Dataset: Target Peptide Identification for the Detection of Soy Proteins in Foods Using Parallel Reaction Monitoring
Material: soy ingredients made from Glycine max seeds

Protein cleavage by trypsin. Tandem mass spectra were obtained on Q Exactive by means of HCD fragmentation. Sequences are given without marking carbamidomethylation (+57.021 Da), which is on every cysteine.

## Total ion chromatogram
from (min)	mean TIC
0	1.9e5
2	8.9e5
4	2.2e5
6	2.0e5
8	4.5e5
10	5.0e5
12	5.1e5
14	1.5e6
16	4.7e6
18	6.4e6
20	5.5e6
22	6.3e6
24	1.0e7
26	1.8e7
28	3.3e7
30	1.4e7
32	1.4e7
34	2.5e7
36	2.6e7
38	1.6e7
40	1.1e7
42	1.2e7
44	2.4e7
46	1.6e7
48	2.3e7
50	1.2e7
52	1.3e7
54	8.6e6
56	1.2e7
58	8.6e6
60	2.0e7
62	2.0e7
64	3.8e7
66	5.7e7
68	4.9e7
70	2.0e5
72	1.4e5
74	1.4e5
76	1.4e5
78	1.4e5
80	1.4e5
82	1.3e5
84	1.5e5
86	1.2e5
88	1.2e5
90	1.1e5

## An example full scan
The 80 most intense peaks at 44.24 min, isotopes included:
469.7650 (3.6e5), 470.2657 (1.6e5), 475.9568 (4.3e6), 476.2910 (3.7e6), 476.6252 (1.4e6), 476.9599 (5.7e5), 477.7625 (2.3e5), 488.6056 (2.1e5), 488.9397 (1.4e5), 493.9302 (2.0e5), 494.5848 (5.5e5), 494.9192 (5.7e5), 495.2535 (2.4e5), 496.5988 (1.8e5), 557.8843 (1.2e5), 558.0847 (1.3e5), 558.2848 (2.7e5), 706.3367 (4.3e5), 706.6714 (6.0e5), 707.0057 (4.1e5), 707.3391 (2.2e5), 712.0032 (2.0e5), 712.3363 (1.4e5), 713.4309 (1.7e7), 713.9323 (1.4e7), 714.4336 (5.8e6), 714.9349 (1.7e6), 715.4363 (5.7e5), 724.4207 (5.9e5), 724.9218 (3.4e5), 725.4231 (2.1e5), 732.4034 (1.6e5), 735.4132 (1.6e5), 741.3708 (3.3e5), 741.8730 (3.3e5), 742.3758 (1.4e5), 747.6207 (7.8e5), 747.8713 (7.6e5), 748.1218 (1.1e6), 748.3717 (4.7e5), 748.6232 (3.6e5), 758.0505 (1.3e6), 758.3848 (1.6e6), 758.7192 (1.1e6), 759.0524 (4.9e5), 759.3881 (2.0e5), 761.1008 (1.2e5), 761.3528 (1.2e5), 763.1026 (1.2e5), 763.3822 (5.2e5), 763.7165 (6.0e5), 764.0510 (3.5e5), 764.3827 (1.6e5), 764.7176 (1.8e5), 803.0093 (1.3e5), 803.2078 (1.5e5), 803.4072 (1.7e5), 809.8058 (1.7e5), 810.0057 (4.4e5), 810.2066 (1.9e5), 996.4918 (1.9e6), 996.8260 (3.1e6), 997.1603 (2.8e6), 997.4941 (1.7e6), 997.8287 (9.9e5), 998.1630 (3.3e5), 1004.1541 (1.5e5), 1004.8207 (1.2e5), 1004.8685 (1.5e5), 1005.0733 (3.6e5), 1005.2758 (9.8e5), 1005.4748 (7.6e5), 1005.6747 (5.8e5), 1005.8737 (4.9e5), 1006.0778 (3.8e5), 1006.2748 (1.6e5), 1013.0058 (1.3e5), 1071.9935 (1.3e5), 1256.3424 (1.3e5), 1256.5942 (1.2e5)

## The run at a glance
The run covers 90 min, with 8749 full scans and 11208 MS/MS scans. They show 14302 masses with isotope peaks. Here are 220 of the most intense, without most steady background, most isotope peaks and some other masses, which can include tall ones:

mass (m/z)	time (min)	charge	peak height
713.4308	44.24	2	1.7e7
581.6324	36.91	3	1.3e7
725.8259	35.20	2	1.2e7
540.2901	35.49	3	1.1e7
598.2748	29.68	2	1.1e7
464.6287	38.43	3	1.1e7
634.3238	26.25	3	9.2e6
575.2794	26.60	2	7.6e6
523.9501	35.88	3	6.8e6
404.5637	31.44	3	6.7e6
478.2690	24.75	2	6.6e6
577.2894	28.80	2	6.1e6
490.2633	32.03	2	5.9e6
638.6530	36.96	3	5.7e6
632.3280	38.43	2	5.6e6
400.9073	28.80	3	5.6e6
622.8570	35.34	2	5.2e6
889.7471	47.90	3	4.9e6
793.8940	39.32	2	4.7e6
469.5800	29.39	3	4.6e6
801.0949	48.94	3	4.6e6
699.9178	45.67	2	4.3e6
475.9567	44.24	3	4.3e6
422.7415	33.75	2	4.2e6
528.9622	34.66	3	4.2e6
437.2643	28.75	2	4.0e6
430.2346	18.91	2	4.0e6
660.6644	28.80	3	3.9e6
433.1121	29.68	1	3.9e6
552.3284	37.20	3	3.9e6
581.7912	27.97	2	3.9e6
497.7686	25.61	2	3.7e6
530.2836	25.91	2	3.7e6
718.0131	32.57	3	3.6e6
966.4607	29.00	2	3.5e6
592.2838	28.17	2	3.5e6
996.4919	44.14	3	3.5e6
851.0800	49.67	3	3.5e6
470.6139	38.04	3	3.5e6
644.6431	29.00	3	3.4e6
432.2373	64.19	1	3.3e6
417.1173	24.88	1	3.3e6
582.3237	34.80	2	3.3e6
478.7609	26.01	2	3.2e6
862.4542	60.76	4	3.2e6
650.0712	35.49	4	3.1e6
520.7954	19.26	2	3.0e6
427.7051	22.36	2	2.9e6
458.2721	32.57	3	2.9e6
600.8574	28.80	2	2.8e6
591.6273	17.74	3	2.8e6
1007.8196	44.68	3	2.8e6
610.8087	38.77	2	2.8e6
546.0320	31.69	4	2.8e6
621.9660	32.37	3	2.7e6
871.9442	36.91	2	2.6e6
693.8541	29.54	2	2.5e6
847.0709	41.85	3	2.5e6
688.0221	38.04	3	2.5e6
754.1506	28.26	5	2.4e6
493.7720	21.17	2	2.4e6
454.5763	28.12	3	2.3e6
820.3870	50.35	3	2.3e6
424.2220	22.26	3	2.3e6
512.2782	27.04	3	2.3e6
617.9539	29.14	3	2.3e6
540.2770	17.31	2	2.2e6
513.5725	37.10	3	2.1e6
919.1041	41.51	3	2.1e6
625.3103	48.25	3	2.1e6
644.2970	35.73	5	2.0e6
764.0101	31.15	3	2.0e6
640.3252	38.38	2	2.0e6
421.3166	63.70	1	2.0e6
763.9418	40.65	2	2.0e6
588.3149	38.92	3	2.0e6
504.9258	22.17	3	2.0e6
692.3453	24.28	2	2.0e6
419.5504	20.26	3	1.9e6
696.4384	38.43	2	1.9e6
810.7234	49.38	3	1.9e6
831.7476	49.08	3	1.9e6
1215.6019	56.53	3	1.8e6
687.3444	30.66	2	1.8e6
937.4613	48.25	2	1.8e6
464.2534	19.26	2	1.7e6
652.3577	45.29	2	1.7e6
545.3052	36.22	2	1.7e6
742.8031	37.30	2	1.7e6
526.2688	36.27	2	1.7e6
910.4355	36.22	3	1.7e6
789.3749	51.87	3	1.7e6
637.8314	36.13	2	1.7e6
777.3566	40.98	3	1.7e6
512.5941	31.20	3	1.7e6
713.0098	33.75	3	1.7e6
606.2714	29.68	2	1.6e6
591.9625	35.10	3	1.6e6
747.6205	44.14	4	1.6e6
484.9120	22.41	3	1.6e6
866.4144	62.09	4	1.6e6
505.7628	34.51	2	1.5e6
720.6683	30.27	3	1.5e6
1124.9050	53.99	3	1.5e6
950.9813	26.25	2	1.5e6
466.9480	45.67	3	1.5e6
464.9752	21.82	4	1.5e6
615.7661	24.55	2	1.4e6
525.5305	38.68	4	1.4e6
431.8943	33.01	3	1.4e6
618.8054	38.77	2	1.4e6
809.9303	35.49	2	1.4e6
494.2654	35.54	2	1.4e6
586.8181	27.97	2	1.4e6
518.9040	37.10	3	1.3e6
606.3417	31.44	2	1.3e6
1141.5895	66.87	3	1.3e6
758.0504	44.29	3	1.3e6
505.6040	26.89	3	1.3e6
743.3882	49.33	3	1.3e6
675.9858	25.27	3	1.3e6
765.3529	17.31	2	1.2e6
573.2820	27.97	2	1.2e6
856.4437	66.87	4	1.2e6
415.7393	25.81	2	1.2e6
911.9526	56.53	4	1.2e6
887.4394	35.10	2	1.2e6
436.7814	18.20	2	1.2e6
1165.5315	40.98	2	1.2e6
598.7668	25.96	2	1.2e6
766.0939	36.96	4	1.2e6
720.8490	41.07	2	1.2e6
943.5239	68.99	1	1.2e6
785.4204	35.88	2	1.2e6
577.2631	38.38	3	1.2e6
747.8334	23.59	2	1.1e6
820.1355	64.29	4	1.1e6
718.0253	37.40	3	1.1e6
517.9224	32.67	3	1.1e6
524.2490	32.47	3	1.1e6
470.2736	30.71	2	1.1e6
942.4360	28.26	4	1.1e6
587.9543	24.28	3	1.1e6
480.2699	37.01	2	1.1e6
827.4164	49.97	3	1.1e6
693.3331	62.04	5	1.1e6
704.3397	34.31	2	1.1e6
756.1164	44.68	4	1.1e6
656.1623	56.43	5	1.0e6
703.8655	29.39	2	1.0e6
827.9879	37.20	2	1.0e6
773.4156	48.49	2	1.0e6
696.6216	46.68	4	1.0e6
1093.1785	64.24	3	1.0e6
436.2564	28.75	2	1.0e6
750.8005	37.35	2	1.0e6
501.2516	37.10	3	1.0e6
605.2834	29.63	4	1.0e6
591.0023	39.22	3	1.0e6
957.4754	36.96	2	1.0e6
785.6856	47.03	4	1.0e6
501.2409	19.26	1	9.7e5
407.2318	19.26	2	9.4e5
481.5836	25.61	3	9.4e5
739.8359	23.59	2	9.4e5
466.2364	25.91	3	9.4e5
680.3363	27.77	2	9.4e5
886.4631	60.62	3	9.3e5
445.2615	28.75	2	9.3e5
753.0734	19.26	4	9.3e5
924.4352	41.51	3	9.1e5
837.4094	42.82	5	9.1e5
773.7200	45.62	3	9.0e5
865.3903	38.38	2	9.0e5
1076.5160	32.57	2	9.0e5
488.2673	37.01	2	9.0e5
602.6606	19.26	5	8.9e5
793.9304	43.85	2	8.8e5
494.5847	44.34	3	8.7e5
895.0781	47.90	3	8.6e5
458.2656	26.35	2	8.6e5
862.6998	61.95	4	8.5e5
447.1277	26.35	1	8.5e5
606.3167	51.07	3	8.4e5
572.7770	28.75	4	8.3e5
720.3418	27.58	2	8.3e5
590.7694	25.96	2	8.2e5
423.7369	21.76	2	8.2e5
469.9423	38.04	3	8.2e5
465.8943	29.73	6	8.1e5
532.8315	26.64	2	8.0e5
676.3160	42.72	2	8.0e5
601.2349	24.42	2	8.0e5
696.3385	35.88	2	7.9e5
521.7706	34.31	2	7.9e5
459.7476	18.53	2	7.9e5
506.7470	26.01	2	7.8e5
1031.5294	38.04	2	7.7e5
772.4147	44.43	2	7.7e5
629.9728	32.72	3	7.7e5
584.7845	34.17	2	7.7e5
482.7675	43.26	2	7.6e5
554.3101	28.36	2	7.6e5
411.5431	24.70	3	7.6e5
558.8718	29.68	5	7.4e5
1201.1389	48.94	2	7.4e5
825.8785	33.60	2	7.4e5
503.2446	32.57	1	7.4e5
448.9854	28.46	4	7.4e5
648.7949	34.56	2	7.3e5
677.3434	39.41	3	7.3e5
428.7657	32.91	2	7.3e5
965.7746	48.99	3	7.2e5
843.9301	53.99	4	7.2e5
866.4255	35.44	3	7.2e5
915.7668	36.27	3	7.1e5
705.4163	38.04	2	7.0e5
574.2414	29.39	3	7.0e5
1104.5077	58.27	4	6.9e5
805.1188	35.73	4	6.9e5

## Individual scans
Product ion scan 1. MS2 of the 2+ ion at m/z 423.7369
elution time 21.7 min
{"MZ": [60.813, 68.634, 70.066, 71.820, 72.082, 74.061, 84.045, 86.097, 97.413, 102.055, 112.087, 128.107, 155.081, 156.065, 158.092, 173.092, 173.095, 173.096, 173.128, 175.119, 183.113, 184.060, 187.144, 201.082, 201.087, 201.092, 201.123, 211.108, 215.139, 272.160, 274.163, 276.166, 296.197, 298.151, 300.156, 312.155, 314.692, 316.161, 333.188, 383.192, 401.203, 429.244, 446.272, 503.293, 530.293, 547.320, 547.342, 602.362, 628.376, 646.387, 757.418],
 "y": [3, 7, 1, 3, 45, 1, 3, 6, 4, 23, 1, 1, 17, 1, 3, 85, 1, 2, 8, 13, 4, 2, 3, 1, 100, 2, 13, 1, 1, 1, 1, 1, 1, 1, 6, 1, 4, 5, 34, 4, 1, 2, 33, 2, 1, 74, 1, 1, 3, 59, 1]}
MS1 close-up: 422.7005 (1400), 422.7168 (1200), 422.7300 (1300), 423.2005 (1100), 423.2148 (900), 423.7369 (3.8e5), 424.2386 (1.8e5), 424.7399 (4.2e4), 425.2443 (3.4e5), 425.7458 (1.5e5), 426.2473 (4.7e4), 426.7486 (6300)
Sequence: AEVTLGTR (very high)
Source protein: Basic 7S globulin 2 (Q8RVH5)
Identified fragments:
201.087 → b(2)
173.092 → a(2)
547.320 → y(5)
646.387 → y(6)
72.082 → imm. V
333.188 → y(3)
446.272 → y(4)
102.055 → imm. E
175.119 → y(1)
201.123 → int. VT
173.128 → int. VT-CO
86.097 → imm. L/I
300.156 → b(3)
316.161 → y(3)-NH3
183.113 → int. VT-H2O
383.192 → b(4)-H2O
314.692 → y(6)-H2O++
628.376 → y(6)-H2O
84.045 → imm. E-H2O
187.144 → int. TL-CO
158.092 → y(1)-NH3
429.244 → y(4)-NH3
215.139 → int. TL
74.061 → imm. T
272.160 → a(3)
274.163 → y(5)++
757.418 → y(7)-H2O
276.166 → y(2)
530.293 → y(5)-NH3
401.203 → b(4)
112.087 → imm. R-NH3

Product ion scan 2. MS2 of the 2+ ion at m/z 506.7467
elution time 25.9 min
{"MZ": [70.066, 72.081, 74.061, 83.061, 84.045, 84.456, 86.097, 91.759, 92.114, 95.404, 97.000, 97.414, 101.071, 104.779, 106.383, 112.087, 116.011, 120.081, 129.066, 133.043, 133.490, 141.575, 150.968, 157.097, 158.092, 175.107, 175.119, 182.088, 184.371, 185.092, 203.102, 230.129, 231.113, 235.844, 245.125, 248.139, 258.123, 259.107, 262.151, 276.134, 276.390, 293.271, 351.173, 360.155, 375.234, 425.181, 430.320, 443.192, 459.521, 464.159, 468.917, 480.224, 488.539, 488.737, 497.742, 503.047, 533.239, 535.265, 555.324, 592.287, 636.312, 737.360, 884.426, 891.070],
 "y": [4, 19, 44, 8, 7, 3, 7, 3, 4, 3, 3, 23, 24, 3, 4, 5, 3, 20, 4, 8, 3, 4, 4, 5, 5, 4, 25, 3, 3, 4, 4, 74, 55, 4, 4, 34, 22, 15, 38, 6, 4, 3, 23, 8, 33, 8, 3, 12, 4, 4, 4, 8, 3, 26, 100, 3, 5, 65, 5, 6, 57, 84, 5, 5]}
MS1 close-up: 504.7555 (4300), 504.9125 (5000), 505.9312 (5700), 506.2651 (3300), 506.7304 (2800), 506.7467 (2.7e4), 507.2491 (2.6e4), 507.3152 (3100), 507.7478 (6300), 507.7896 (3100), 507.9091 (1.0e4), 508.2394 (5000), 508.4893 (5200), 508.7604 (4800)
Sequence: QFTTCLSR (very high)
Source protein: Basic 7S globulin (BG, P13917) (or a close relative)
Identified fragments:
497.742 → p-H2O++
737.360 → y(6)
535.265 → y(4)
636.312 → y(5)
74.061 → imm. T
262.151 → y(2)
248.139 → a(2)
375.234 → y(3)
175.119 → y(1)
101.071 → a(1)
258.123 → b(2)-H2O
120.081 → imm. F
259.107 → b(2)-NH3
360.155 → b(3)-NH3
133.043 → imm. C(cam)
84.045 → imm. Q-NH3
86.097 → imm. L/I
276.134 → b(2)
884.426 → y(7)
112.087 → imm. R-NH3
158.092 → y(1)-NH3
185.092 → int. TT-H2O
245.125 → y(2)-NH3
175.107 → int. TT-CO
203.102 → int. TT

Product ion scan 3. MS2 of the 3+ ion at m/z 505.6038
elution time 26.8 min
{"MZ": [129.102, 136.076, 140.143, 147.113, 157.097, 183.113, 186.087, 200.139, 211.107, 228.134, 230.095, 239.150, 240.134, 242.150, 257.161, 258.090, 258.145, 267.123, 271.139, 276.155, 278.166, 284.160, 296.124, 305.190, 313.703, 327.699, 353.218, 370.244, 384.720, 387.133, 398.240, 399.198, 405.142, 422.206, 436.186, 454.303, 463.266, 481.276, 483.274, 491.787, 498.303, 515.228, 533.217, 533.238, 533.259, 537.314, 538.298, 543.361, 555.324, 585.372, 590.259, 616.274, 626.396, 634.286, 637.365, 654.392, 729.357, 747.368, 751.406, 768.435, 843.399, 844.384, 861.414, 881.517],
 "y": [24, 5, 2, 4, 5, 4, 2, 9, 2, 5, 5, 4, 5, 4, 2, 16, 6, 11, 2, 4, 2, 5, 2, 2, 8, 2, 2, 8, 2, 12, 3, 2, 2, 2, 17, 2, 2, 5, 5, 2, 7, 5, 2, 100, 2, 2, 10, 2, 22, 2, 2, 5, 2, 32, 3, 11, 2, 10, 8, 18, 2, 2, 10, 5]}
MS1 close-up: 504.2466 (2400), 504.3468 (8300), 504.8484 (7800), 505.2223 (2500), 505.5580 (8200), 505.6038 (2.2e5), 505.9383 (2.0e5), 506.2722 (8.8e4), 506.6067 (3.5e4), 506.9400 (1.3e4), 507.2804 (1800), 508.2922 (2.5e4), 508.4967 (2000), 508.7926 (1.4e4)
Sequence: KQLQGVNLTPCEK (very high)
Source protein: 2S seed storage albumin protein (P19594)
Identified fragments:
533.238 → y(4)
634.286 → y(5)
129.102 → y(1)-H2O
555.324 → b(5)
768.435 → b(7)
436.186 → y(3)
258.090 → int. PC
387.133 → int. PCE
267.123 → y(4)++
654.392 → b(6)
861.414 → y(7)
747.368 → y(6)
538.298 → b(5)-NH3
200.139 → int. NL-CO
751.406 → b(7)-NH3
370.244 → b(3)
498.303 → b(4)
258.145 → y(2)-H2O
240.134 → b(2)-NH3
228.134 → int. NL
481.276 → b(4)-NH3
230.095 → int. PC-CO
515.228 → y(4)-H2O
881.517 → b(8)
616.274 → y(5)-H2O
483.274 → b(9)-NH3++
157.097 → int. GV
242.150 → int. QL
239.150 → b(2)-H2O
276.155 → y(2)
147.113 → y(1)
398.240 → int. LQGV
637.365 → b(6)-NH3
384.720 → b(7)++
537.314 → b(5)-H2O
422.206 → y(7)-H2O++
271.139 → int. GVN
843.399 → y(7)-H2O
491.787 → b(9)++
626.396 → a(6)
327.699 → b(6)++
278.166 → b(5)++
399.198 → int. QGVN
257.161 → b(2)
353.218 → b(3)-NH3
844.384 → y(7)-NH3
186.087 → int. QG
729.357 → y(6)-H2O

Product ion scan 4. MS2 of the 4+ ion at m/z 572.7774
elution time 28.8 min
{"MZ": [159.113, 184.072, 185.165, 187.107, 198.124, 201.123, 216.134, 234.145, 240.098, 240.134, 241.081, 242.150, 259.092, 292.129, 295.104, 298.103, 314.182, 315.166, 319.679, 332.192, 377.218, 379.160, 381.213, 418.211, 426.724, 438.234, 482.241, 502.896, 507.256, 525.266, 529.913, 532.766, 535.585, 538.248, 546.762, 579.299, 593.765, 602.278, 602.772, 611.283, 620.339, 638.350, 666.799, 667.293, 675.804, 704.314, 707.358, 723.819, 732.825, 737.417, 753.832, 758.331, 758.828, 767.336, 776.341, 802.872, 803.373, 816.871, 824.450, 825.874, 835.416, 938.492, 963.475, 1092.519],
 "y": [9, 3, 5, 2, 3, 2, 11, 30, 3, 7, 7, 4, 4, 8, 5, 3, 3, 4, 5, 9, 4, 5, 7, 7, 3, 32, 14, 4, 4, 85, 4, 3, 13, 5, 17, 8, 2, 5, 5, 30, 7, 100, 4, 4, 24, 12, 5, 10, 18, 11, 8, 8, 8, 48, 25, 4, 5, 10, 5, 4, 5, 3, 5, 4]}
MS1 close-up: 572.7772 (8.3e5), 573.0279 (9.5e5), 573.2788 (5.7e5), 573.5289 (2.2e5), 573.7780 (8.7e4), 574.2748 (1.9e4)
Sequence: KQGQHQQQEEEGGSVLSGFSK (very high)
Source protein: Cupin type-1 domain-containing protein (GLYMA_13G123500, A0A0R0GMV1)
Identified fragments:
638.350 → y(6)
525.266 → y(5)
767.336 → b(14)-H2O++
438.234 → y(4)
611.283 → b(10)++
234.145 → y(2)
776.341 → b(14)++
675.804 → b(11)++
732.825 → b(13)++
546.762 → b(9)++
482.241 → b(8)++
704.314 → b(12)++
737.417 → y(7)
216.134 → y(2)-H2O
816.871 → b(15)-H2O++
723.819 → b(13)-H2O++
159.113 → int. SV-CO
579.299 → b(5)
292.129 → int. SGF
620.339 → y(6)-H2O
241.081 → int. EE-H2O
381.213 → y(3)
418.211 → b(7)++
240.134 → b(2)-NH3
602.772 → b(10)-NH3++
835.416 → b(7)
963.475 → b(8)
707.358 → b(6)
602.278 → b(10)-H2O++
379.160 → int. SGFS
319.679 → y(6)++
538.248 → b(9)-NH3++
824.450 → y(8)
667.293 → b(11)-NH3++
825.874 → b(15)++
666.799 → b(11)-H2O++
1092.519 → b(9)
259.092 → int. EE
507.256 → y(5)-H2O
938.492 → y(10)
314.182 → b(3)
187.107 → int. SV
201.123 → int. LS

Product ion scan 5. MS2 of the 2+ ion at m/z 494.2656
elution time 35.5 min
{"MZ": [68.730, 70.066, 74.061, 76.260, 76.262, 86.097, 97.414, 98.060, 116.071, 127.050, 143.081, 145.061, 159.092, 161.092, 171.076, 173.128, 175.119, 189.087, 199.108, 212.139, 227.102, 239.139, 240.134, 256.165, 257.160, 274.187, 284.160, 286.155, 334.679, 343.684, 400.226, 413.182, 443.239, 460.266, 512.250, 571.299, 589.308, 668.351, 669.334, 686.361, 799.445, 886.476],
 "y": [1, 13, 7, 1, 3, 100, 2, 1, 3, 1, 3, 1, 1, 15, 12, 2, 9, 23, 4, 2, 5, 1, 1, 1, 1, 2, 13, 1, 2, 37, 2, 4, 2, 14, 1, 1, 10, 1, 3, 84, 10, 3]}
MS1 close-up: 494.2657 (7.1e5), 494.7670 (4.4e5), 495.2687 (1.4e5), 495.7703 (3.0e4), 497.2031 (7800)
Sequence: TSLPEWVR (very high)
Source protein: Lectin (LE1, P05046)
Identified fragments:
86.097 → imm. L/I
686.361 → y(5)
343.684 → y(5)++
189.087 → b(2)
161.092 → a(2)
460.266 → y(3)
284.160 → b(3)-H2O
70.066 → imm. P
171.076 → b(2)-H2O
799.445 → y(6)
589.308 → y(4)
175.119 → y(1)
74.061 → a(1)
227.102 → int. PE
199.108 → int. PE-CO
413.182 → int. PEW
669.334 → y(5)-NH3
886.476 → y(7)
443.239 → y(3)-NH3
274.187 → y(2)
400.226 → y(6)++
334.679 → y(5)-H2O++
668.351 → y(5)-H2O
512.250 → int. PEWV
159.092 → imm. W
571.299 → y(4)-H2O
286.155 → y(4)-H2O++
257.160 → y(2)-NH3

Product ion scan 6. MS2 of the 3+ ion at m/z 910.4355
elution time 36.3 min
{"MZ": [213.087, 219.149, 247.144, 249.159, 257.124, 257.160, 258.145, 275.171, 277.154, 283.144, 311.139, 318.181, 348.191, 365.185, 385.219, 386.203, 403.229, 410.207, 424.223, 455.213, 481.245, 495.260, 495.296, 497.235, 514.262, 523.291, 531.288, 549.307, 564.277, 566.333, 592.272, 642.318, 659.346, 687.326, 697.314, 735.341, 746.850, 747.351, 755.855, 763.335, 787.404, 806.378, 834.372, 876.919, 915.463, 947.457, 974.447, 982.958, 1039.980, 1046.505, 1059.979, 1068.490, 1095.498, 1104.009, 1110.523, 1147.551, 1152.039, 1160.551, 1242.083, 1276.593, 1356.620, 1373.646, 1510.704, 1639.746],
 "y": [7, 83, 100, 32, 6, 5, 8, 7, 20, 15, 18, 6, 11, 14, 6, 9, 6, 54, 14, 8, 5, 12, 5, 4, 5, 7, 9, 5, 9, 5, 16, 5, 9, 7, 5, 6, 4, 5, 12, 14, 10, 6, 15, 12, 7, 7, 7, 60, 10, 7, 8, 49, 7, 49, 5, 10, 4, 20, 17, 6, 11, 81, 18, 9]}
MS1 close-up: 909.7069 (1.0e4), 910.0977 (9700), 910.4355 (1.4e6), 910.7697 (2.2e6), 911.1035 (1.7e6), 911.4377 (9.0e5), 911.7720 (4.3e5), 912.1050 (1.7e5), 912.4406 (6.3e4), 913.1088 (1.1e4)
Sequence: VFYLAGNPDIEHPETMQQQQQQK (very high)
Source protein: Glycinin G5 (GY5, P04347)
Identified fragments:
247.144 → b(2)
219.149 → a(2)
1373.646 → y(11)
982.958 → y(16)++
410.207 → b(3)
1104.009 → y(19)++
1068.490 → y(18)++
249.159 → int. YL-CO
1160.551 → y(20)++
277.154 → int. YL
311.139 → int. FY
1510.704 → y(12)
1242.083 → y(21)++
592.272 → int. PDIEH
283.144 → int. FY-CO
424.223 → int. FYL
876.919 → y(14)++
755.855 → y(12)++
495.260 → int. FYLA
348.191 → int. YLA
1356.620 → y(11)-NH3
1039.980 → y(17)++
1147.551 → y(9)
787.404 → y(6)
1639.746 → y(13)
659.346 → y(5)
531.288 → y(4)
386.203 → y(3)-NH3
455.213 → int. PDIE
1059.979 → y(18)-NH3++
258.145 → y(2)-NH3
974.447 → y(16)-NH3++
915.463 → y(7)
1095.498 → y(19)-NH3++
1046.505 → y(8)
275.171 → y(2)
523.291 → b(4)
687.326 → y(11)++
213.087 → int. PD
385.219 → y(3)-H2O
403.229 → y(3)
257.124 → int. QQ
1276.593 → y(10)
514.262 → y(4)-NH3
642.318 → y(5)-NH3
747.351 → y(12)-H2O++ isotope
257.160 → y(2)-H2O
495.296 → a(4)
1152.039 → y(20)-NH3++
746.850 → y(12)-H2O++

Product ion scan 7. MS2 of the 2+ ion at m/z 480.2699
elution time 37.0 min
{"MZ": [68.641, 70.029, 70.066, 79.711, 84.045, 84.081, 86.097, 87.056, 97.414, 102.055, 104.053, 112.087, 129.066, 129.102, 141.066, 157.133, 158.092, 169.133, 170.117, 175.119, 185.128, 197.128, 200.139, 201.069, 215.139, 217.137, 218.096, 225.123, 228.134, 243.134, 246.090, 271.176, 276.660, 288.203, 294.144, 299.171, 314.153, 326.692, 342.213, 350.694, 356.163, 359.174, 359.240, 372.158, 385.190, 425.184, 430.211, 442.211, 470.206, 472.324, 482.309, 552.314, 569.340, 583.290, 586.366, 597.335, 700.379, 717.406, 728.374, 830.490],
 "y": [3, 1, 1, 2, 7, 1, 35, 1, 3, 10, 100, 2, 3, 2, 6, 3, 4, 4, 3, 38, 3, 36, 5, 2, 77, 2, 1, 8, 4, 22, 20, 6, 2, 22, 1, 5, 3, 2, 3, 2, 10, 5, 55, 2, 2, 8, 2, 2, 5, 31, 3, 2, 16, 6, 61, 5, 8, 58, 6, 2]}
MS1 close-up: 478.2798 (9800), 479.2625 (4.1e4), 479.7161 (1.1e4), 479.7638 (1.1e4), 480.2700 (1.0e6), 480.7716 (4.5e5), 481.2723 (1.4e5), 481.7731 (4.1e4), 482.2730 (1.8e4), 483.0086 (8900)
Sequence: ELMNLAIR (very high)
Source protein: Napin-type 2S albumin 1 (LOC547892, Q9ZNZ4)
Identified fragments:
104.053 → imm. M
215.139 → a(2)
586.366 → y(5)
717.406 → y(6)
359.240 → y(3)
175.119 → y(1)
86.097 → imm. L/I
472.324 → y(4)
288.203 → y(2)
243.134 → b(2)
246.090 → int. MN
569.340 → y(5)-NH3
102.055 → a(1)
356.163 → b(3)-H2O
700.379 → y(6)-NH3
225.123 → b(2)-H2O
84.045 → imm. E-H2O
271.176 → y(2)-NH3
583.290 → b(5)-H2O
359.174 → int. LMN
200.139 → int. NL-CO
299.171 → int. NLA
470.206 → b(4)-H2O
228.134 → int. NL
158.092 → y(1)-NH3
185.128 → int. LA
342.213 → y(3)-NH3
157.133 → int. LA-CO
830.490 → y(7)
430.211 → int. MNLA
350.694 → y(6)-NH3++
112.087 → imm. R-NH3
87.056 → imm. N
218.096 → int. MN-CO

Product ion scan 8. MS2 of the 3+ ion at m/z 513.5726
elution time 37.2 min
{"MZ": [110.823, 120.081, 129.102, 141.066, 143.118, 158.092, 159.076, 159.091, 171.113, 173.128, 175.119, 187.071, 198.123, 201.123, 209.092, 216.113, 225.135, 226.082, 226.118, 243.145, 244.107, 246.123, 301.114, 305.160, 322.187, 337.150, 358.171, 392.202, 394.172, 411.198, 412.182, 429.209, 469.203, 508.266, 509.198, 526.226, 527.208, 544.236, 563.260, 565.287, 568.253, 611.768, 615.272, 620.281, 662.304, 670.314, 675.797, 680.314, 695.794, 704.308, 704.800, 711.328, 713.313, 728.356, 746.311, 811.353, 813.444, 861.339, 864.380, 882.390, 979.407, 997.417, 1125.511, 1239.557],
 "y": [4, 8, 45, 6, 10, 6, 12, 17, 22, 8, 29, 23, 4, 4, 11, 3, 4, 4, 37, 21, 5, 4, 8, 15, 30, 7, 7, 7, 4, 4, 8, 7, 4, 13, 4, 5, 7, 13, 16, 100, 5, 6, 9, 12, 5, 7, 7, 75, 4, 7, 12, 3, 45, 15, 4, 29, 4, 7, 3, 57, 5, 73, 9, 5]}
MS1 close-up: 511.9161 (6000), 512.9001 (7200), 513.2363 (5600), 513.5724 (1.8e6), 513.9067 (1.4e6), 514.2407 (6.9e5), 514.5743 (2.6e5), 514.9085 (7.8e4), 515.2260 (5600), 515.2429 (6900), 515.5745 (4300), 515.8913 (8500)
Sequence: IGENKDAMDGWFR (very high)
Source protein: Trypsin inhibitor A (KTI3, P01070)
Identified fragments:
565.287 → y(4)
680.314 → y(5)
997.417 → y(8)
882.390 → y(7)
713.313 → y(12)++
322.187 → y(2)
175.119 → y(1)
811.353 → y(6)
187.071 → int. GE
171.113 → b(2)
243.145 → int. NK
159.091 → imm. W
563.260 → y(9)++
728.356 → b(7)
305.160 → y(2)-NH3
508.266 → y(3)
159.076 → int. GE-CO
704.800 → y(12)-NH3++
620.281 → y(10)++
143.118 → a(2)
1125.511 → y(9)
120.081 → imm. F
301.114 → int. GEN
704.308 → y(12)-H2O++
429.209 → int. GENK
358.171 → int. NKD
675.797 → y(11)-H2O++
611.768 → y(10)-NH3++
158.092 → y(1)-NH3
244.107 → int. GW
979.407 → y(8)-H2O
662.304 → y(5)-H2O
1239.557 → y(10)
246.123 → y(3)-NH3++
216.113 → int. GW-CO
864.380 → y(7)-H2O
711.328 → b(7)-NH3

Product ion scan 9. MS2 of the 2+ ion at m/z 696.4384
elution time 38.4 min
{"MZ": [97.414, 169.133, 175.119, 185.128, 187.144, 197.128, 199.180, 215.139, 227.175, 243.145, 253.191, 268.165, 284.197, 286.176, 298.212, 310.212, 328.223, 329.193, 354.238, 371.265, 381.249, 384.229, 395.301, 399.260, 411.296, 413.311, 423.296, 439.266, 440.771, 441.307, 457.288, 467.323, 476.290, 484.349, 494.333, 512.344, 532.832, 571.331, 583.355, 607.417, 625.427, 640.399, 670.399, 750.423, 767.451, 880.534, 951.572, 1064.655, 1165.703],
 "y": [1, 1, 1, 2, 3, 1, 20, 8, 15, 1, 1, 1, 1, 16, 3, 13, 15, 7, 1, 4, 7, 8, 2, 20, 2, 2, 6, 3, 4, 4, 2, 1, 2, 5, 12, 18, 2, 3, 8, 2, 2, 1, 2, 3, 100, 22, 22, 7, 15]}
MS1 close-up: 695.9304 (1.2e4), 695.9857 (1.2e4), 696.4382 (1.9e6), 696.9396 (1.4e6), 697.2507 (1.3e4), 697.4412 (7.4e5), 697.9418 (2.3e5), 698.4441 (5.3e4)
Sequence: LITLAIPVNKPGR (very high)
Source protein: Beta-conglycinin alpha subunit 1 (CG-3, P0DO16)
Identified fragments:
767.451 → y(7)
951.572 → y(9)
880.534 → y(8)
199.180 → a(2)
399.260 → int. ITLA
512.344 → b(5)
286.176 → int. TLA
328.223 → b(3)
227.175 → b(2)
1165.703 → y(11)
310.212 → b(3)-H2O
494.333 → b(5)-H2O
384.229 → y(7)++
583.355 → y(11)++
215.139 → int. IT
381.249 → int. AIPV
329.193 → y(3)
1064.655 → y(10)
423.296 → b(4)-H2O
484.349 → a(5)
441.307 → b(4)
440.771 → y(8)++
439.266 → int. PVNK
298.212 → int. LAI
750.423 → y(7)-NH3
187.144 → int. IT-CO
571.331 → y(5)
532.832 → y(10)++
413.311 → a(4)
476.290 → y(9)++
457.288 → y(4)
625.427 → b(6)
607.417 → b(6)-H2O
185.128 → int. LA
670.399 → y(6)
268.165 → int. TLA-H2O
243.145 → int. NK
175.119 → y(1)
197.128 → int. PV
169.133 → int. PV-CO

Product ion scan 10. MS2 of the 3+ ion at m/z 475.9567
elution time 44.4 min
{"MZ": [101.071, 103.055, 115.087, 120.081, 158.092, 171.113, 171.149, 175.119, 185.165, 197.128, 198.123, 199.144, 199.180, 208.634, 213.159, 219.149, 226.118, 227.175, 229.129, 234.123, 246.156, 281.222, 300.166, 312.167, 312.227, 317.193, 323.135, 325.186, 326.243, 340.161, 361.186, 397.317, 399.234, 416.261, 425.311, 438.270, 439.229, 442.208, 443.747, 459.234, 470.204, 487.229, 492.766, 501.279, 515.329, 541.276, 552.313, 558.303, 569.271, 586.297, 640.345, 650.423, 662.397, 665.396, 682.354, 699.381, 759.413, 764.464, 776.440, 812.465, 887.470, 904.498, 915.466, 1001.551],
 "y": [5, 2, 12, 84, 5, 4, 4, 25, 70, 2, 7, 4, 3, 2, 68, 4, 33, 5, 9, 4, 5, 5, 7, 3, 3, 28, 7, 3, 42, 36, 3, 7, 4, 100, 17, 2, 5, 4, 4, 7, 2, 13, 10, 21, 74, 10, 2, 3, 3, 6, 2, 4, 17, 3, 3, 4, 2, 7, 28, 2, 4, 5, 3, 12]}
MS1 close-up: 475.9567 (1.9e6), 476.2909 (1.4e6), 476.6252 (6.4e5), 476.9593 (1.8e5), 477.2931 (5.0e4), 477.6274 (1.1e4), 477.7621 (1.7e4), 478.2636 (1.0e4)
Sequence: VLIVPQNFVVAAR (very high)
Source protein: Glycinin G1 (GY1, P04776)
Identified fragments:
416.261 → y(4)
120.081 → imm. F
515.329 → y(5)
185.165 → a(2)
213.159 → b(2)
326.243 → b(3)
340.161 → int. PQN
226.118 → int. PQ
776.440 → y(7)
317.193 → y(3)
175.119 → y(1)
501.279 → y(9)++
425.311 → b(4)
662.397 → y(6)
487.229 → int. PQNF
1001.551 → y(9)
492.766 → y(9)-NH3++
229.129 → y(2)-NH3
764.464 → b(7)
397.317 → a(4)
300.166 → y(3)-NH3
198.123 → int. PQ-CO
586.297 → int. PQNFV
904.498 → y(8)
246.156 → y(2)
439.229 → int. VPQN
101.071 → imm. Q
158.092 → y(1)-NH3
227.175 → int. LI
650.423 → b(6)
399.234 → y(4)-NH3
887.470 → y(8)-NH3
199.144 → int. VV
171.149 → int. VV-CO
171.113 → int. VA
325.186 → int. VPQ
199.180 → int. LI-CO
361.186 → int. NFV
208.634 → y(4)++
759.413 → y(7)-NH3
197.128 → int. VP
438.270 → int. IVPQ

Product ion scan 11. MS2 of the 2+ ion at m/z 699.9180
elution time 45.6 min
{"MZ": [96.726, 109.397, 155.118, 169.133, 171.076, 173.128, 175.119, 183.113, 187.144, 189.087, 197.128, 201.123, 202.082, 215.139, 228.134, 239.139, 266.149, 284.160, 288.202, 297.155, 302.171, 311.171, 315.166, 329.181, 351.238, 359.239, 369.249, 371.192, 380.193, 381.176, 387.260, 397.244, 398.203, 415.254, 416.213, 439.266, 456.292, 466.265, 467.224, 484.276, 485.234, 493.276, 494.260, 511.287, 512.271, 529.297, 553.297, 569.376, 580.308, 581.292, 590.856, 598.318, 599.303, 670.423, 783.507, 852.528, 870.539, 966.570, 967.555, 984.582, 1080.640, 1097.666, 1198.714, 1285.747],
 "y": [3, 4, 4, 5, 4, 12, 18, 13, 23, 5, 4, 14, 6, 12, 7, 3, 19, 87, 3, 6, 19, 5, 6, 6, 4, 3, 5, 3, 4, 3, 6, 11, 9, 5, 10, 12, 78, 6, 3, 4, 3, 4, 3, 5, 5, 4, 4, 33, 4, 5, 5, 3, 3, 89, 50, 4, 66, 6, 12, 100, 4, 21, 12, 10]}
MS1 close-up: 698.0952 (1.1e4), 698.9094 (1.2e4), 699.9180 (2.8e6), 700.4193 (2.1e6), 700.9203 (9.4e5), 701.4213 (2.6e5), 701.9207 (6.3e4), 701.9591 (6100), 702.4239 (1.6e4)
Sequence: ISTLNSLTLPALR (very high)
Source protein: Glycinin G4 (GY4, P02858) (or a close relative)
Identified fragments:
984.582 → y(9)
670.423 → y(6)
284.160 → b(3)-H2O
456.292 → y(4)
870.539 → y(8)
783.507 → y(7)
569.376 → y(5)
187.144 → int. TL-CO
1097.666 → y(10)
302.171 → b(3)
175.119 → y(1)
201.123 → b(2)
183.113 → b(2)-H2O
173.128 → a(2)
439.266 → y(4)-NH3
1198.714 → y(11)
967.555 → y(9)-NH3
215.139 → int. TL
397.244 → b(4)-H2O
1285.747 → y(12)
416.213 → int. STLN
228.134 → int. LN
202.082 → int. NS
387.260 → a(4)
297.155 → int. LNS-H2O
315.166 → int. LNS
329.181 → int. TLN
966.570 → y(9)-H2O
189.087 → int. ST
590.856 → y(11)-H2O++
511.287 → b(5)-H2O
311.171 → int. TLN-H2O
512.271 → b(5)-NH3
415.254 → b(4)
171.076 → int. ST-H2O
197.128 → int. TL-H2O
852.528 → y(8)-H2O
529.297 → b(5)
1080.640 → y(10)-NH3
359.239 → y(3)
599.303 → b(6)-NH3
598.318 → b(6)-H2O
288.202 → y(2)

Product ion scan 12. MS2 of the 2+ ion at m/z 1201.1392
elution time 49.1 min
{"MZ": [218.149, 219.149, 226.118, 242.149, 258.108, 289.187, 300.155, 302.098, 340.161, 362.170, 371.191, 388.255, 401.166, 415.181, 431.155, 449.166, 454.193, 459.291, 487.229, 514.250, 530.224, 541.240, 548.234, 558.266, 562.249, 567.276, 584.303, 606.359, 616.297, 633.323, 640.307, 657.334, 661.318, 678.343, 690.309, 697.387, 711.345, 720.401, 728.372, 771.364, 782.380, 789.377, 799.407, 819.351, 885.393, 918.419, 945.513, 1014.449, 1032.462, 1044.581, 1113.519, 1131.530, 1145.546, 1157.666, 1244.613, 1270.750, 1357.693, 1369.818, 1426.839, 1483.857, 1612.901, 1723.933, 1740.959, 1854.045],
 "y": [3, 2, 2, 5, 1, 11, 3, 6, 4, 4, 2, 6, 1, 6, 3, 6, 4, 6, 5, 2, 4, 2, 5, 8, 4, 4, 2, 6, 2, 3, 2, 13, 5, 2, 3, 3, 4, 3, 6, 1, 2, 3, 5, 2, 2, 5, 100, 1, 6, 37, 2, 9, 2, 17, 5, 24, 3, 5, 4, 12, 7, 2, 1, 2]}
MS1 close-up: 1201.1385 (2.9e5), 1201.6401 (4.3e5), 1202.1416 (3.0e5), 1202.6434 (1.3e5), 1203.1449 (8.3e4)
Sequence: VFDGELQEGGVLIVPQNFAVAAK (very high)
Source protein: Glycinin G2 (GY2, P04405)
Identified fragments:
945.513 → y(9)
1044.581 → y(10)
1270.750 → y(12)
1157.666 → y(11)
657.334 → int. PQNFAV
1483.857 → y(15)
289.187 → y(3)
1131.530 → b(11)
558.266 → int. PQNFA
1612.901 → y(16)
1032.462 → b(10)
459.291 → y(5)
388.255 → y(4)
415.181 → int. DGEL
606.359 → y(6)
449.166 → int. FDGE
302.098 → int. DGE
242.149 → int. LQ
548.234 → b(5)
661.318 → b(6)
487.229 → int. PQNF
1244.613 → b(12)
1369.818 → y(13)
918.419 → b(8)
340.161 → int. PQN
1426.839 → y(14)
362.170 → b(3)
530.224 → b(5)-H2O
300.155 → int. GEL
789.377 → b(7)
218.149 → y(2)
720.401 → y(7)
1357.693 → b(13)
633.323 → a(6)
226.118 → int. PQ
1723.933 → y(17)-NH3
1113.519 → b(11)-H2O
371.191 → int. ELQ
219.149 → a(2)
1854.045 → y(18)
1740.959 → y(17)
258.108 → int. QE
1014.449 → b(10)-H2O
771.364 → b(7)-H2O

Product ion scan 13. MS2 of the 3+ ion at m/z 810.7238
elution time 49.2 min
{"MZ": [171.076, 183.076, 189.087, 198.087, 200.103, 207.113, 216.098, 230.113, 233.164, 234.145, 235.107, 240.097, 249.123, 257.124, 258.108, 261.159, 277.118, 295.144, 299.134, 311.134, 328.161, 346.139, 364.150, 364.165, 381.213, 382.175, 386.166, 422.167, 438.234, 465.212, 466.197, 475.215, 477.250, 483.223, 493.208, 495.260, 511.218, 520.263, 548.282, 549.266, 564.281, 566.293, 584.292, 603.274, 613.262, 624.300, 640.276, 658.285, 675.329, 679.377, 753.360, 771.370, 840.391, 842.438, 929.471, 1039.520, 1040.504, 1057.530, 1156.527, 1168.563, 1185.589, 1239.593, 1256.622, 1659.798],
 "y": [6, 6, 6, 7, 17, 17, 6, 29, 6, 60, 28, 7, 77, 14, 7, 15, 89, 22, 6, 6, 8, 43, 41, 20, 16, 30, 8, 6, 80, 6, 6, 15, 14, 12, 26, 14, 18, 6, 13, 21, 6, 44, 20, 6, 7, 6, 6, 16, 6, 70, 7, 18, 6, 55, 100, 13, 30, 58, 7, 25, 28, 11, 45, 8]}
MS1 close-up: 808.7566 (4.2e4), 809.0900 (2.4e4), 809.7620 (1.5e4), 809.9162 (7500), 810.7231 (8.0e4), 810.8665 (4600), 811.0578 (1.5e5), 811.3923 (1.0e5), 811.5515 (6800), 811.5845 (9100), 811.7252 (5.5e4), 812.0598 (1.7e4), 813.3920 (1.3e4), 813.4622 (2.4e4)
Sequence: FESFFLSSTQAQQSYLQGFSK (very high)
Source protein: Beta-conglycinin alpha' subunit (CG-1, P11827)
Identified fragments:
929.471 → y(8)
277.118 → b(2)
438.234 → y(4)
249.123 → a(2)
679.377 → y(6)
234.145 → y(2)
1057.530 → y(9)
842.438 → y(7)
1256.622 → y(11)
566.293 → y(5)
346.139 → b(3)-H2O
364.150 → b(3)
382.175 → int. SFF
1040.504 → y(9)-NH3
230.113 → int. TQ
235.107 → int. SF
1185.589 → y(10)
493.208 → b(4)-H2O
1168.563 → y(10)-NH3
295.144 → int. FF
549.266 → y(5)-NH3
364.165 → int. SFF-H2O
584.292 → y(10)-H2O++
771.370 → b(6)
511.218 → b(4)
200.103 → int. QA
207.113 → int. SF-CO
658.285 → b(5)
381.213 → y(3)
261.159 → int. FL
495.260 → int. SFFL
257.124 → int. QQ
1039.520 → y(9)-H2O
548.282 → y(5)-H2O
483.223 → a(4)
1239.593 → y(11)-NH3
328.161 → int. QAQ
1659.798 → y(15)
753.360 → b(6)-H2O
1156.527 → b(10)-H2O
198.087 → int. QS-H2O
520.263 → y(9)-H2O++
840.391 → b(7)-H2O
640.276 → b(5)-H2O
171.076 → int. ST-H2O
233.164 → int. FL-CO
189.087 → int. ST
216.098 → int. QS

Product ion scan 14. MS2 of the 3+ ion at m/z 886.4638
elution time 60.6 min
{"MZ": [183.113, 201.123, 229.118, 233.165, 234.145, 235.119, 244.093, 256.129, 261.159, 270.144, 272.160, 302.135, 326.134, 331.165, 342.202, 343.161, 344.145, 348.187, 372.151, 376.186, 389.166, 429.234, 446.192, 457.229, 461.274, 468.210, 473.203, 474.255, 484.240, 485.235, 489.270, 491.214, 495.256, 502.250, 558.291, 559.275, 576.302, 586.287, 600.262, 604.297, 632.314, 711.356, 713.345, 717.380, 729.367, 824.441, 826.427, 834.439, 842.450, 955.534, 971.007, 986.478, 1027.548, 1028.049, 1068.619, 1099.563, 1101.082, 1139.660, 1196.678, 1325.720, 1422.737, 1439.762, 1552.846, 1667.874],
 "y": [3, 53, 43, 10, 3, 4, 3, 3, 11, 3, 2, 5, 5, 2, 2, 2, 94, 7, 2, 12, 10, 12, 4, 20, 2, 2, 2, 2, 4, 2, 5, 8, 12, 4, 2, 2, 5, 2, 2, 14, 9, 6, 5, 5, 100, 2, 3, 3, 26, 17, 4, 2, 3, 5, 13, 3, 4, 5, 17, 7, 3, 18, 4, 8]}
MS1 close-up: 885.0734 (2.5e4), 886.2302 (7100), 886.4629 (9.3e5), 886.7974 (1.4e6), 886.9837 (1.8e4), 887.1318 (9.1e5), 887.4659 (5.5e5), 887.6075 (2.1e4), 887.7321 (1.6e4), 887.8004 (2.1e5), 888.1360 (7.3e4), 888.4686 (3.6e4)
Sequence: DLDIFLSSVDINEGALLLPHFNSK (very high)
Source protein: Beta-conglycinin beta subunit 2 (CG-4, F7J077)
Identified fragments:
729.367 → y(6)
344.145 → b(3)
201.123 → a(2)
229.118 → b(2)
842.450 → y(7)
457.229 → b(4)
1439.762 → y(13)
955.534 → y(8)
1196.678 → y(11)
604.297 → b(5)
1068.619 → y(9)
495.256 → y(4)
376.186 → int. DIF
429.234 → a(4)
261.159 → int. IF
233.165 → int. IF-CO
389.166 → int. SSVD
632.314 → y(5)
1667.874 → y(15)
1325.720 → y(12)
348.187 → y(3)
711.356 → y(6)-H2O
576.302 → a(5)
1139.660 → y(10)
302.135 → int. SVD
489.270 → int. LDIF
717.380 → b(6)
326.134 → b(3)-H2O
1028.049 → y(19)++ isotope
971.007 → y(18)++
1101.082 → y(20)++
1552.846 → y(14)
235.119 → int. PH
234.145 → y(2)
244.093 → int. NE
1027.548 → y(19)++
834.439 → y(15)++
1422.737 → y(13)-NH3
372.151 → int. NEGA
342.202 → int. LDI
461.274 → int. IFLS
343.161 → int. DIN
586.287 → b(5)-H2O
824.441 → y(7)-H2O

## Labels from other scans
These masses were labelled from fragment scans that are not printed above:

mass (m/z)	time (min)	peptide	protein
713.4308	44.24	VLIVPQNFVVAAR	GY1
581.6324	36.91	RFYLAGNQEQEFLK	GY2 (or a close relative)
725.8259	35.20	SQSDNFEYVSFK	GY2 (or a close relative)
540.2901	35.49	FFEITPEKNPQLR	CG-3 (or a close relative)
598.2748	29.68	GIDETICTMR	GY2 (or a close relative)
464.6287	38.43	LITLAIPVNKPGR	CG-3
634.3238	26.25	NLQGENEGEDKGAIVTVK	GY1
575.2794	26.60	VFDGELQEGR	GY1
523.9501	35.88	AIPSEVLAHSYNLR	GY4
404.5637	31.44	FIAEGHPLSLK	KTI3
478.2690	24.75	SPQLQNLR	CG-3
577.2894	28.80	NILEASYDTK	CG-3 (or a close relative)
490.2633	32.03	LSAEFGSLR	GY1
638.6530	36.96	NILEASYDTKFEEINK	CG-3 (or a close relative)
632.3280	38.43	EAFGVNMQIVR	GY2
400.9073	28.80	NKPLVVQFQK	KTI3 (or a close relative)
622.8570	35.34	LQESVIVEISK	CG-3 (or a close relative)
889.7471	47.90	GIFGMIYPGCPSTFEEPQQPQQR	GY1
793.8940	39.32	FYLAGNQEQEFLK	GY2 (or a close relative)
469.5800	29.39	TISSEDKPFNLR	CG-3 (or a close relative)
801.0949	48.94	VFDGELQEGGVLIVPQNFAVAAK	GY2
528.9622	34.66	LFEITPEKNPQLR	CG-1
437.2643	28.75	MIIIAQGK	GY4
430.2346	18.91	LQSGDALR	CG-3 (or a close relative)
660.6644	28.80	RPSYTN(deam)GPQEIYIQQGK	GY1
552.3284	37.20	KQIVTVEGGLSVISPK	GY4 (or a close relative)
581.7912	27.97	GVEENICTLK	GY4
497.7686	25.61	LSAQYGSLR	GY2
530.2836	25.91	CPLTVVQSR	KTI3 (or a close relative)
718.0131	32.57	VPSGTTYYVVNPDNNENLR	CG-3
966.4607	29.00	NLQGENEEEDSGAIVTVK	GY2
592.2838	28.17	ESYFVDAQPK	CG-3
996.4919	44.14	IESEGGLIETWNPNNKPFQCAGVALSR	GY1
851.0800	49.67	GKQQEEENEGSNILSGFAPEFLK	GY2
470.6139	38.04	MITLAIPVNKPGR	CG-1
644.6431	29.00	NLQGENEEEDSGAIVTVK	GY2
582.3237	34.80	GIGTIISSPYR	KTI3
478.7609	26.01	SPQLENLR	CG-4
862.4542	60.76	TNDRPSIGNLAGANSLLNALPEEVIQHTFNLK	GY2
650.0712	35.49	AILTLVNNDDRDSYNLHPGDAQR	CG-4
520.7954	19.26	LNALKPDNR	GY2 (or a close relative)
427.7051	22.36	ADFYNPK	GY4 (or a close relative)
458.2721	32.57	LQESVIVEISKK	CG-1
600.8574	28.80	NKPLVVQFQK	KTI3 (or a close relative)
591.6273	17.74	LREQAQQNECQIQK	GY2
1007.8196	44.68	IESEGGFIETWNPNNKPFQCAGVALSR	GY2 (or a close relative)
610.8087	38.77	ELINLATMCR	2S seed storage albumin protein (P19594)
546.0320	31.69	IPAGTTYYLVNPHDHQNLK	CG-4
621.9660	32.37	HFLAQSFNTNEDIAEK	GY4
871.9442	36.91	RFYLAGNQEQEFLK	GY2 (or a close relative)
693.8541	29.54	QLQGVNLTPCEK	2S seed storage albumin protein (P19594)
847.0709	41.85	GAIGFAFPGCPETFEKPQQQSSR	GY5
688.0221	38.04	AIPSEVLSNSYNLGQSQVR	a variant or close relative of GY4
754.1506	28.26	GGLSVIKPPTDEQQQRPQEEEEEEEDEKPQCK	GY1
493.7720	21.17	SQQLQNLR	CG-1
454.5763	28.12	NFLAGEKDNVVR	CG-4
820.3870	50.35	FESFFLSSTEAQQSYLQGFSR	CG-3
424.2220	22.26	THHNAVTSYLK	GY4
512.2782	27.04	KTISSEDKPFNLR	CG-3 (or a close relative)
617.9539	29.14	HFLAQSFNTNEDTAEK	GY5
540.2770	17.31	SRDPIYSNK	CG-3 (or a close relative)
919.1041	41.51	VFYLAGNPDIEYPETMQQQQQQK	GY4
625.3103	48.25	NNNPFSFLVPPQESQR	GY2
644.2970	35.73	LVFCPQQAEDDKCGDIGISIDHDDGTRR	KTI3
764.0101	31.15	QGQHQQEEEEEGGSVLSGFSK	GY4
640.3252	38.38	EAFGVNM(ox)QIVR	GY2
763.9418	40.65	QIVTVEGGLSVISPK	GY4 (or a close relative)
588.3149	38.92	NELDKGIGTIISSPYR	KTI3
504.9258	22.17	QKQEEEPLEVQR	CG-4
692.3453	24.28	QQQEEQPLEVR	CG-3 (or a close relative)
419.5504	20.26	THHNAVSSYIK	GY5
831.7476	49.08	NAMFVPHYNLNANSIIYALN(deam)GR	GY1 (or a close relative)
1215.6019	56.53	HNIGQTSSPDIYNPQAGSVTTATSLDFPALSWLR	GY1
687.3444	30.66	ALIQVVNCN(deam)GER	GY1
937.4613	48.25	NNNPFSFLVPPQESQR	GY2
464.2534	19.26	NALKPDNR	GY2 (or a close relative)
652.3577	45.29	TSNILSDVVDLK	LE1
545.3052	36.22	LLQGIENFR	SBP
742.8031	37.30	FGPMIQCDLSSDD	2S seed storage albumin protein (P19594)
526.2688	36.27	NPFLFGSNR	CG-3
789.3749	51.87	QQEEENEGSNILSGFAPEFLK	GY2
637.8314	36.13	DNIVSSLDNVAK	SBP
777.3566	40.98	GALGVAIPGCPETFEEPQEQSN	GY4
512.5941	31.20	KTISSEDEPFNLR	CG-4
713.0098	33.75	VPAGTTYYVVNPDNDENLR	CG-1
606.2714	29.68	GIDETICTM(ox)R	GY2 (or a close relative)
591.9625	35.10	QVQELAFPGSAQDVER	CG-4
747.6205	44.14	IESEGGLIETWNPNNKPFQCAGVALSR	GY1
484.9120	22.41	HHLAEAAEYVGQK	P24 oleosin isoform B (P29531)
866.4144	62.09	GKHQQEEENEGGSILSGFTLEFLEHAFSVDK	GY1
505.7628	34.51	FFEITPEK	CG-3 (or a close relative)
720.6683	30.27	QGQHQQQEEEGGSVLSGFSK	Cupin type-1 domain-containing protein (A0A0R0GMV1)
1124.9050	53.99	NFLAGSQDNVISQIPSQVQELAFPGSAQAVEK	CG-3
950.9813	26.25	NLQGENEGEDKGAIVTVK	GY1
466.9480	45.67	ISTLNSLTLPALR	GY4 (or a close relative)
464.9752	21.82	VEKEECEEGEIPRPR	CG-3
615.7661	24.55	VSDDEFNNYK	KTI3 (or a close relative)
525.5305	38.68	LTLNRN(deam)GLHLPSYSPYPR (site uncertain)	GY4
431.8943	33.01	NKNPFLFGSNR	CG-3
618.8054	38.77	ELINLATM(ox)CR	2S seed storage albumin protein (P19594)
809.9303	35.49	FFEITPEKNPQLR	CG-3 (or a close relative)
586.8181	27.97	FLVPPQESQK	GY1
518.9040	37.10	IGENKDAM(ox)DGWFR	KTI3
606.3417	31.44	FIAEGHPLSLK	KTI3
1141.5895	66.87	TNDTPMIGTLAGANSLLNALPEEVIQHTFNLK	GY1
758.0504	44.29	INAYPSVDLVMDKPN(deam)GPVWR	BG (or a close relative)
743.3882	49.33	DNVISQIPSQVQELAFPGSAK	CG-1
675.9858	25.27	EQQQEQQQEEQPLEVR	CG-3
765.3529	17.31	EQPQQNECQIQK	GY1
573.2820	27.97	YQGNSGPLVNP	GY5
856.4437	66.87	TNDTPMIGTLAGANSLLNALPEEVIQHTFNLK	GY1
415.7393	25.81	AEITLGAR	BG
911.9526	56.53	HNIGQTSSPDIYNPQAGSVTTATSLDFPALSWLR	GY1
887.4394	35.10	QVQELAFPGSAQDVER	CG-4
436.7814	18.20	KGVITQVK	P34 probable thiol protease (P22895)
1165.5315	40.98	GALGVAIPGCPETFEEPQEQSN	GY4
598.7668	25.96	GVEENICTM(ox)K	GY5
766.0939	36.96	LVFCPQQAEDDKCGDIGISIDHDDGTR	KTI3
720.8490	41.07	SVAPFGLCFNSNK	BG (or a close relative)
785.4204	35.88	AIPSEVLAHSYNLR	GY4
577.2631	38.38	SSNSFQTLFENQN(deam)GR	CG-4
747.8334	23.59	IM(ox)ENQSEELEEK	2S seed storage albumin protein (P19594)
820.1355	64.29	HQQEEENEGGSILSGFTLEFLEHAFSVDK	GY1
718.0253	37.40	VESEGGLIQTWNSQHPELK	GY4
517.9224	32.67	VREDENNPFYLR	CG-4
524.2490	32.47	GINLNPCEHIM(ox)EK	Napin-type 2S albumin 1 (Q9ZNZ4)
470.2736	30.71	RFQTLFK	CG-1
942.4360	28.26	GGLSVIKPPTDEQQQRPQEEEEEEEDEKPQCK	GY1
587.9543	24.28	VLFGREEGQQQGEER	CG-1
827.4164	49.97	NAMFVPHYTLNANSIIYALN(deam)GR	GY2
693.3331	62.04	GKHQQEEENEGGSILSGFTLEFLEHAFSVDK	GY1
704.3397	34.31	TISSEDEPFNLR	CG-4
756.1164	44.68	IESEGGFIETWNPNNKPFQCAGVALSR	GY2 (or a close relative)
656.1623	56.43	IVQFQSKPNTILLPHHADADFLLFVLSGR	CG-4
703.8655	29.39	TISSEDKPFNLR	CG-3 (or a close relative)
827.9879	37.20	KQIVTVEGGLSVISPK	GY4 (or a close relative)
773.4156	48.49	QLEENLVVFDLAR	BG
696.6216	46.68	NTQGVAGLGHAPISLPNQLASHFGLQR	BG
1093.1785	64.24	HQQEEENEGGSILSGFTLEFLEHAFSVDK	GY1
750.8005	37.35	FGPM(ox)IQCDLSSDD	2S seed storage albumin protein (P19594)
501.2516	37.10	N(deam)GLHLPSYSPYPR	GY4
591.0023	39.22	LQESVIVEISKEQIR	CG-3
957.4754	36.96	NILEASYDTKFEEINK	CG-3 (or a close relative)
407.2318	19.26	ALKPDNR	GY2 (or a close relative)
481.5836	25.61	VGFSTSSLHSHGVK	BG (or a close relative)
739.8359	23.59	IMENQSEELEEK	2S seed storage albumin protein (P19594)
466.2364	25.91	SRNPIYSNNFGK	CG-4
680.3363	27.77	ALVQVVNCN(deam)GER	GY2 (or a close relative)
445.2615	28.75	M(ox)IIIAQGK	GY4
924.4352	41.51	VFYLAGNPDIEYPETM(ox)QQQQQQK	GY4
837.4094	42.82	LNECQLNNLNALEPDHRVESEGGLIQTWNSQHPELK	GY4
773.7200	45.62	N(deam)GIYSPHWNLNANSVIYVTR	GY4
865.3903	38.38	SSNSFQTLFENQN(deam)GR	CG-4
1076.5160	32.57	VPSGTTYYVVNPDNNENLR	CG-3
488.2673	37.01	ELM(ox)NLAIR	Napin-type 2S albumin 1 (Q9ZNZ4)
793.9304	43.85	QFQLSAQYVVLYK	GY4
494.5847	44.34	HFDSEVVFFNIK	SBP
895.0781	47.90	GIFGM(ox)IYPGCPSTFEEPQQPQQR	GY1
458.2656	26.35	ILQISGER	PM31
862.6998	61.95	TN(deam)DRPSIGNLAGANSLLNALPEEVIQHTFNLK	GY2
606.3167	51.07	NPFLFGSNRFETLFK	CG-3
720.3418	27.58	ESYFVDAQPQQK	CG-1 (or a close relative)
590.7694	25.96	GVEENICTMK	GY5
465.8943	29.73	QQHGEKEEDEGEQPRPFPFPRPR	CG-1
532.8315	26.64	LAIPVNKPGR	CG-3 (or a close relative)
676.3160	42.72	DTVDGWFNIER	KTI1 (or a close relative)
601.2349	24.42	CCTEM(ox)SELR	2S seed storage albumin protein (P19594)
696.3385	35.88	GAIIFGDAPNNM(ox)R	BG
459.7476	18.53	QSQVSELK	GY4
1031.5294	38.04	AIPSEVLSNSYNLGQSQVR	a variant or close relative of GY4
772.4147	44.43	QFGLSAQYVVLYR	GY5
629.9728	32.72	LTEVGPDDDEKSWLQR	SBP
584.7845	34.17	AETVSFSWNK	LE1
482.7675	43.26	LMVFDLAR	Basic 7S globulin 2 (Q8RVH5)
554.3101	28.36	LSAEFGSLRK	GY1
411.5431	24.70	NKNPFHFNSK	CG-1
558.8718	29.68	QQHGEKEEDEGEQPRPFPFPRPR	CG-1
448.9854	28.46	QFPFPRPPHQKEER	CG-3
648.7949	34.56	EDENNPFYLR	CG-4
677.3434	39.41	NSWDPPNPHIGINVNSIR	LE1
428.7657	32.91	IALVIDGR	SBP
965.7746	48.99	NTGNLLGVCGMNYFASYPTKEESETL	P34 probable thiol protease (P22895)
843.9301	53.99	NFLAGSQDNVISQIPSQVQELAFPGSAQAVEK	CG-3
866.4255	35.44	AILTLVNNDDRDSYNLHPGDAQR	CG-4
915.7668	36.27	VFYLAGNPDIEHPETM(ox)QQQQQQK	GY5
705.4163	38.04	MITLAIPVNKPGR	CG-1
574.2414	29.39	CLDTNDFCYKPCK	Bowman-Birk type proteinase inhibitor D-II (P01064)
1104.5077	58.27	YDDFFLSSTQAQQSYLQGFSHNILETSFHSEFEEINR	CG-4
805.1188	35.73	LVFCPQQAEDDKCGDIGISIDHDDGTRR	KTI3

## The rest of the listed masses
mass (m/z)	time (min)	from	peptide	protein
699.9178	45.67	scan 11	ISTLNSLTLPALR	GY4 (or a close relative)
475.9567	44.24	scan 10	VLIVPQNFVVAAR	GY1
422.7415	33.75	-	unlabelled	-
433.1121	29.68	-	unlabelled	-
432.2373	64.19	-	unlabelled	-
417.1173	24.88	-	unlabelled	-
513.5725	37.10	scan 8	IGENKDAMDGWFR	KTI3
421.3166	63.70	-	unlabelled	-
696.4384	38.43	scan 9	LITLAIPVNKPGR	CG-3
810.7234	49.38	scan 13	FESFFLSSTQAQQSYLQGFSK	CG-1
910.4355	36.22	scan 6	VFYLAGNPDIEHPETMQQQQQQK	GY5
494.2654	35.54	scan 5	TSLPEWVR	LE1
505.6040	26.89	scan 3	KQLQGVNLTPCEK	2S seed storage albumin protein (P19594)
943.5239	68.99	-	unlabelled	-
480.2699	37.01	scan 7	ELMNLAIR	Napin-type 2S albumin 1 (Q9ZNZ4)
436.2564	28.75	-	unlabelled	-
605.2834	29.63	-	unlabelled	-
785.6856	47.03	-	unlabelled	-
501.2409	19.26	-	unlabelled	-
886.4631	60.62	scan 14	DLDIFLSSVDINEGALLLPHFNSK	CG-4
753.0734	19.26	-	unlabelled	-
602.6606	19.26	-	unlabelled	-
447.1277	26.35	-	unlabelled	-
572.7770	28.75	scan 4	KQGQHQQQEEEGGSVLSGFSK	Cupin type-1 domain-containing protein (A0A0R0GMV1)
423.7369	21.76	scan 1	AEVTLGTR	Basic 7S globulin 2 (Q8RVH5)
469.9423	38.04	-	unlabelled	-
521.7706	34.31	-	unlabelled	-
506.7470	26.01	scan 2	QFTTCLSR	BG (or a close relative)
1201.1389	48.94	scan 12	VFDGELQEGGVLIVPQNFAVAAK	GY2
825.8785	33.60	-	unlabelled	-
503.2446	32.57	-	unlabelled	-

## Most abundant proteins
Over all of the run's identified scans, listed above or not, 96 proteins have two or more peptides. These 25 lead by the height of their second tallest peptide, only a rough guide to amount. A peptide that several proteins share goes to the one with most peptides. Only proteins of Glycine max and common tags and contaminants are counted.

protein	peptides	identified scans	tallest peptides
Glycinin G2 (GY2, P04405)	47	390	1.3e7 1.2e7 1.1e7
Beta-conglycinin alpha subunit 1 (CG-3, P0DO16)	47	433	1.1e7 1.1e7 6.6e6
Glycinin G1 (GY1, P04776)	29	345	1.7e7 9.2e6 7.6e6
Trypsin inhibitor A (KTI3, P01070)	14	93	6.7e6 5.6e6 3.7e6
Glycinin G4 (GY4, P02858)	45	407	6.8e6 4.3e6 4.0e6
Beta-conglycinin alpha' subunit (CG-1, P11827)	31	237	4.2e6 3.5e6 2.9e6
Beta-conglycinin beta subunit 2 (CG-4, F7J077)	35	235	3.2e6 3.1e6 2.8e6
2S seed storage albumin protein (P19594)	12	85	2.8e6 2.5e6 1.7e6
Glycinin G5 (GY5, P04347)	15	121	2.5e6 2.3e6 1.9e6
Sucrose-binding protein (SBP, Q04672)	31	163	1.7e6 1.7e6 8.7e5
Lectin (LE1, P05046)	11	74	1.7e6 1.4e6 7.7e5
Basic 7S globulin (BG, P13917)	19	136	1.3e6 1.2e6 1.2e6
Napin-type 2S albumin 1 (LOC547892, Q9ZNZ4)	10	45	1.1e6 1.1e6 5.6e5
Cupin type-1 domain-containing protein (GLYMA_13G123500, A0A0R0GMV1)	7	61	1.5e6 8.3e5 6.6e5
Basic 7S globulin 2 (Q8RVH5)	7	49	8.2e5 7.6e5 6.4e5
P34 probable thiol protease (P22895)	10	82	1.2e6 7.2e5 6.1e5
P24 oleosin isoform B (P29531)	12	128	1.6e6 5.1e5 4.9e5
Glycinin G3 (GY3, P11828)	14	69	5.4e5 4.9e5 4.7e5
Seed linoleate 9S-lipoxygenase-3 (LOX1.3, P09186)	40	194	5.6e5 4.8e5 4.8e5
Kunitz-type trypsin inhibitor KTI1 (KTI1, P25272)	9	50	8.0e5 4.6e5 4.0e5
Seed maturation protein PM31 (PM31, Q9XET1)	10	41	8.6e5 4.0e5 2.9e5
alcohol dehydrogenase (LOC100775490, A0A0R4J4U4)	17	55	4.5e5 3.8e5 3.8e5
Seed linoleate 13S-lipoxygenase-1 (LOX1.1, P08170)	42	136	6.6e5 3.3e5 3.3e5
Oleosin (LOC100301903, C3VHQ8)	7	27	5.0e5 3.2e5 2.3e5
Dehydrin (GLYMA_09G185500, K7LEQ5)	11	44	5.2e5 3.1e5 2.3e5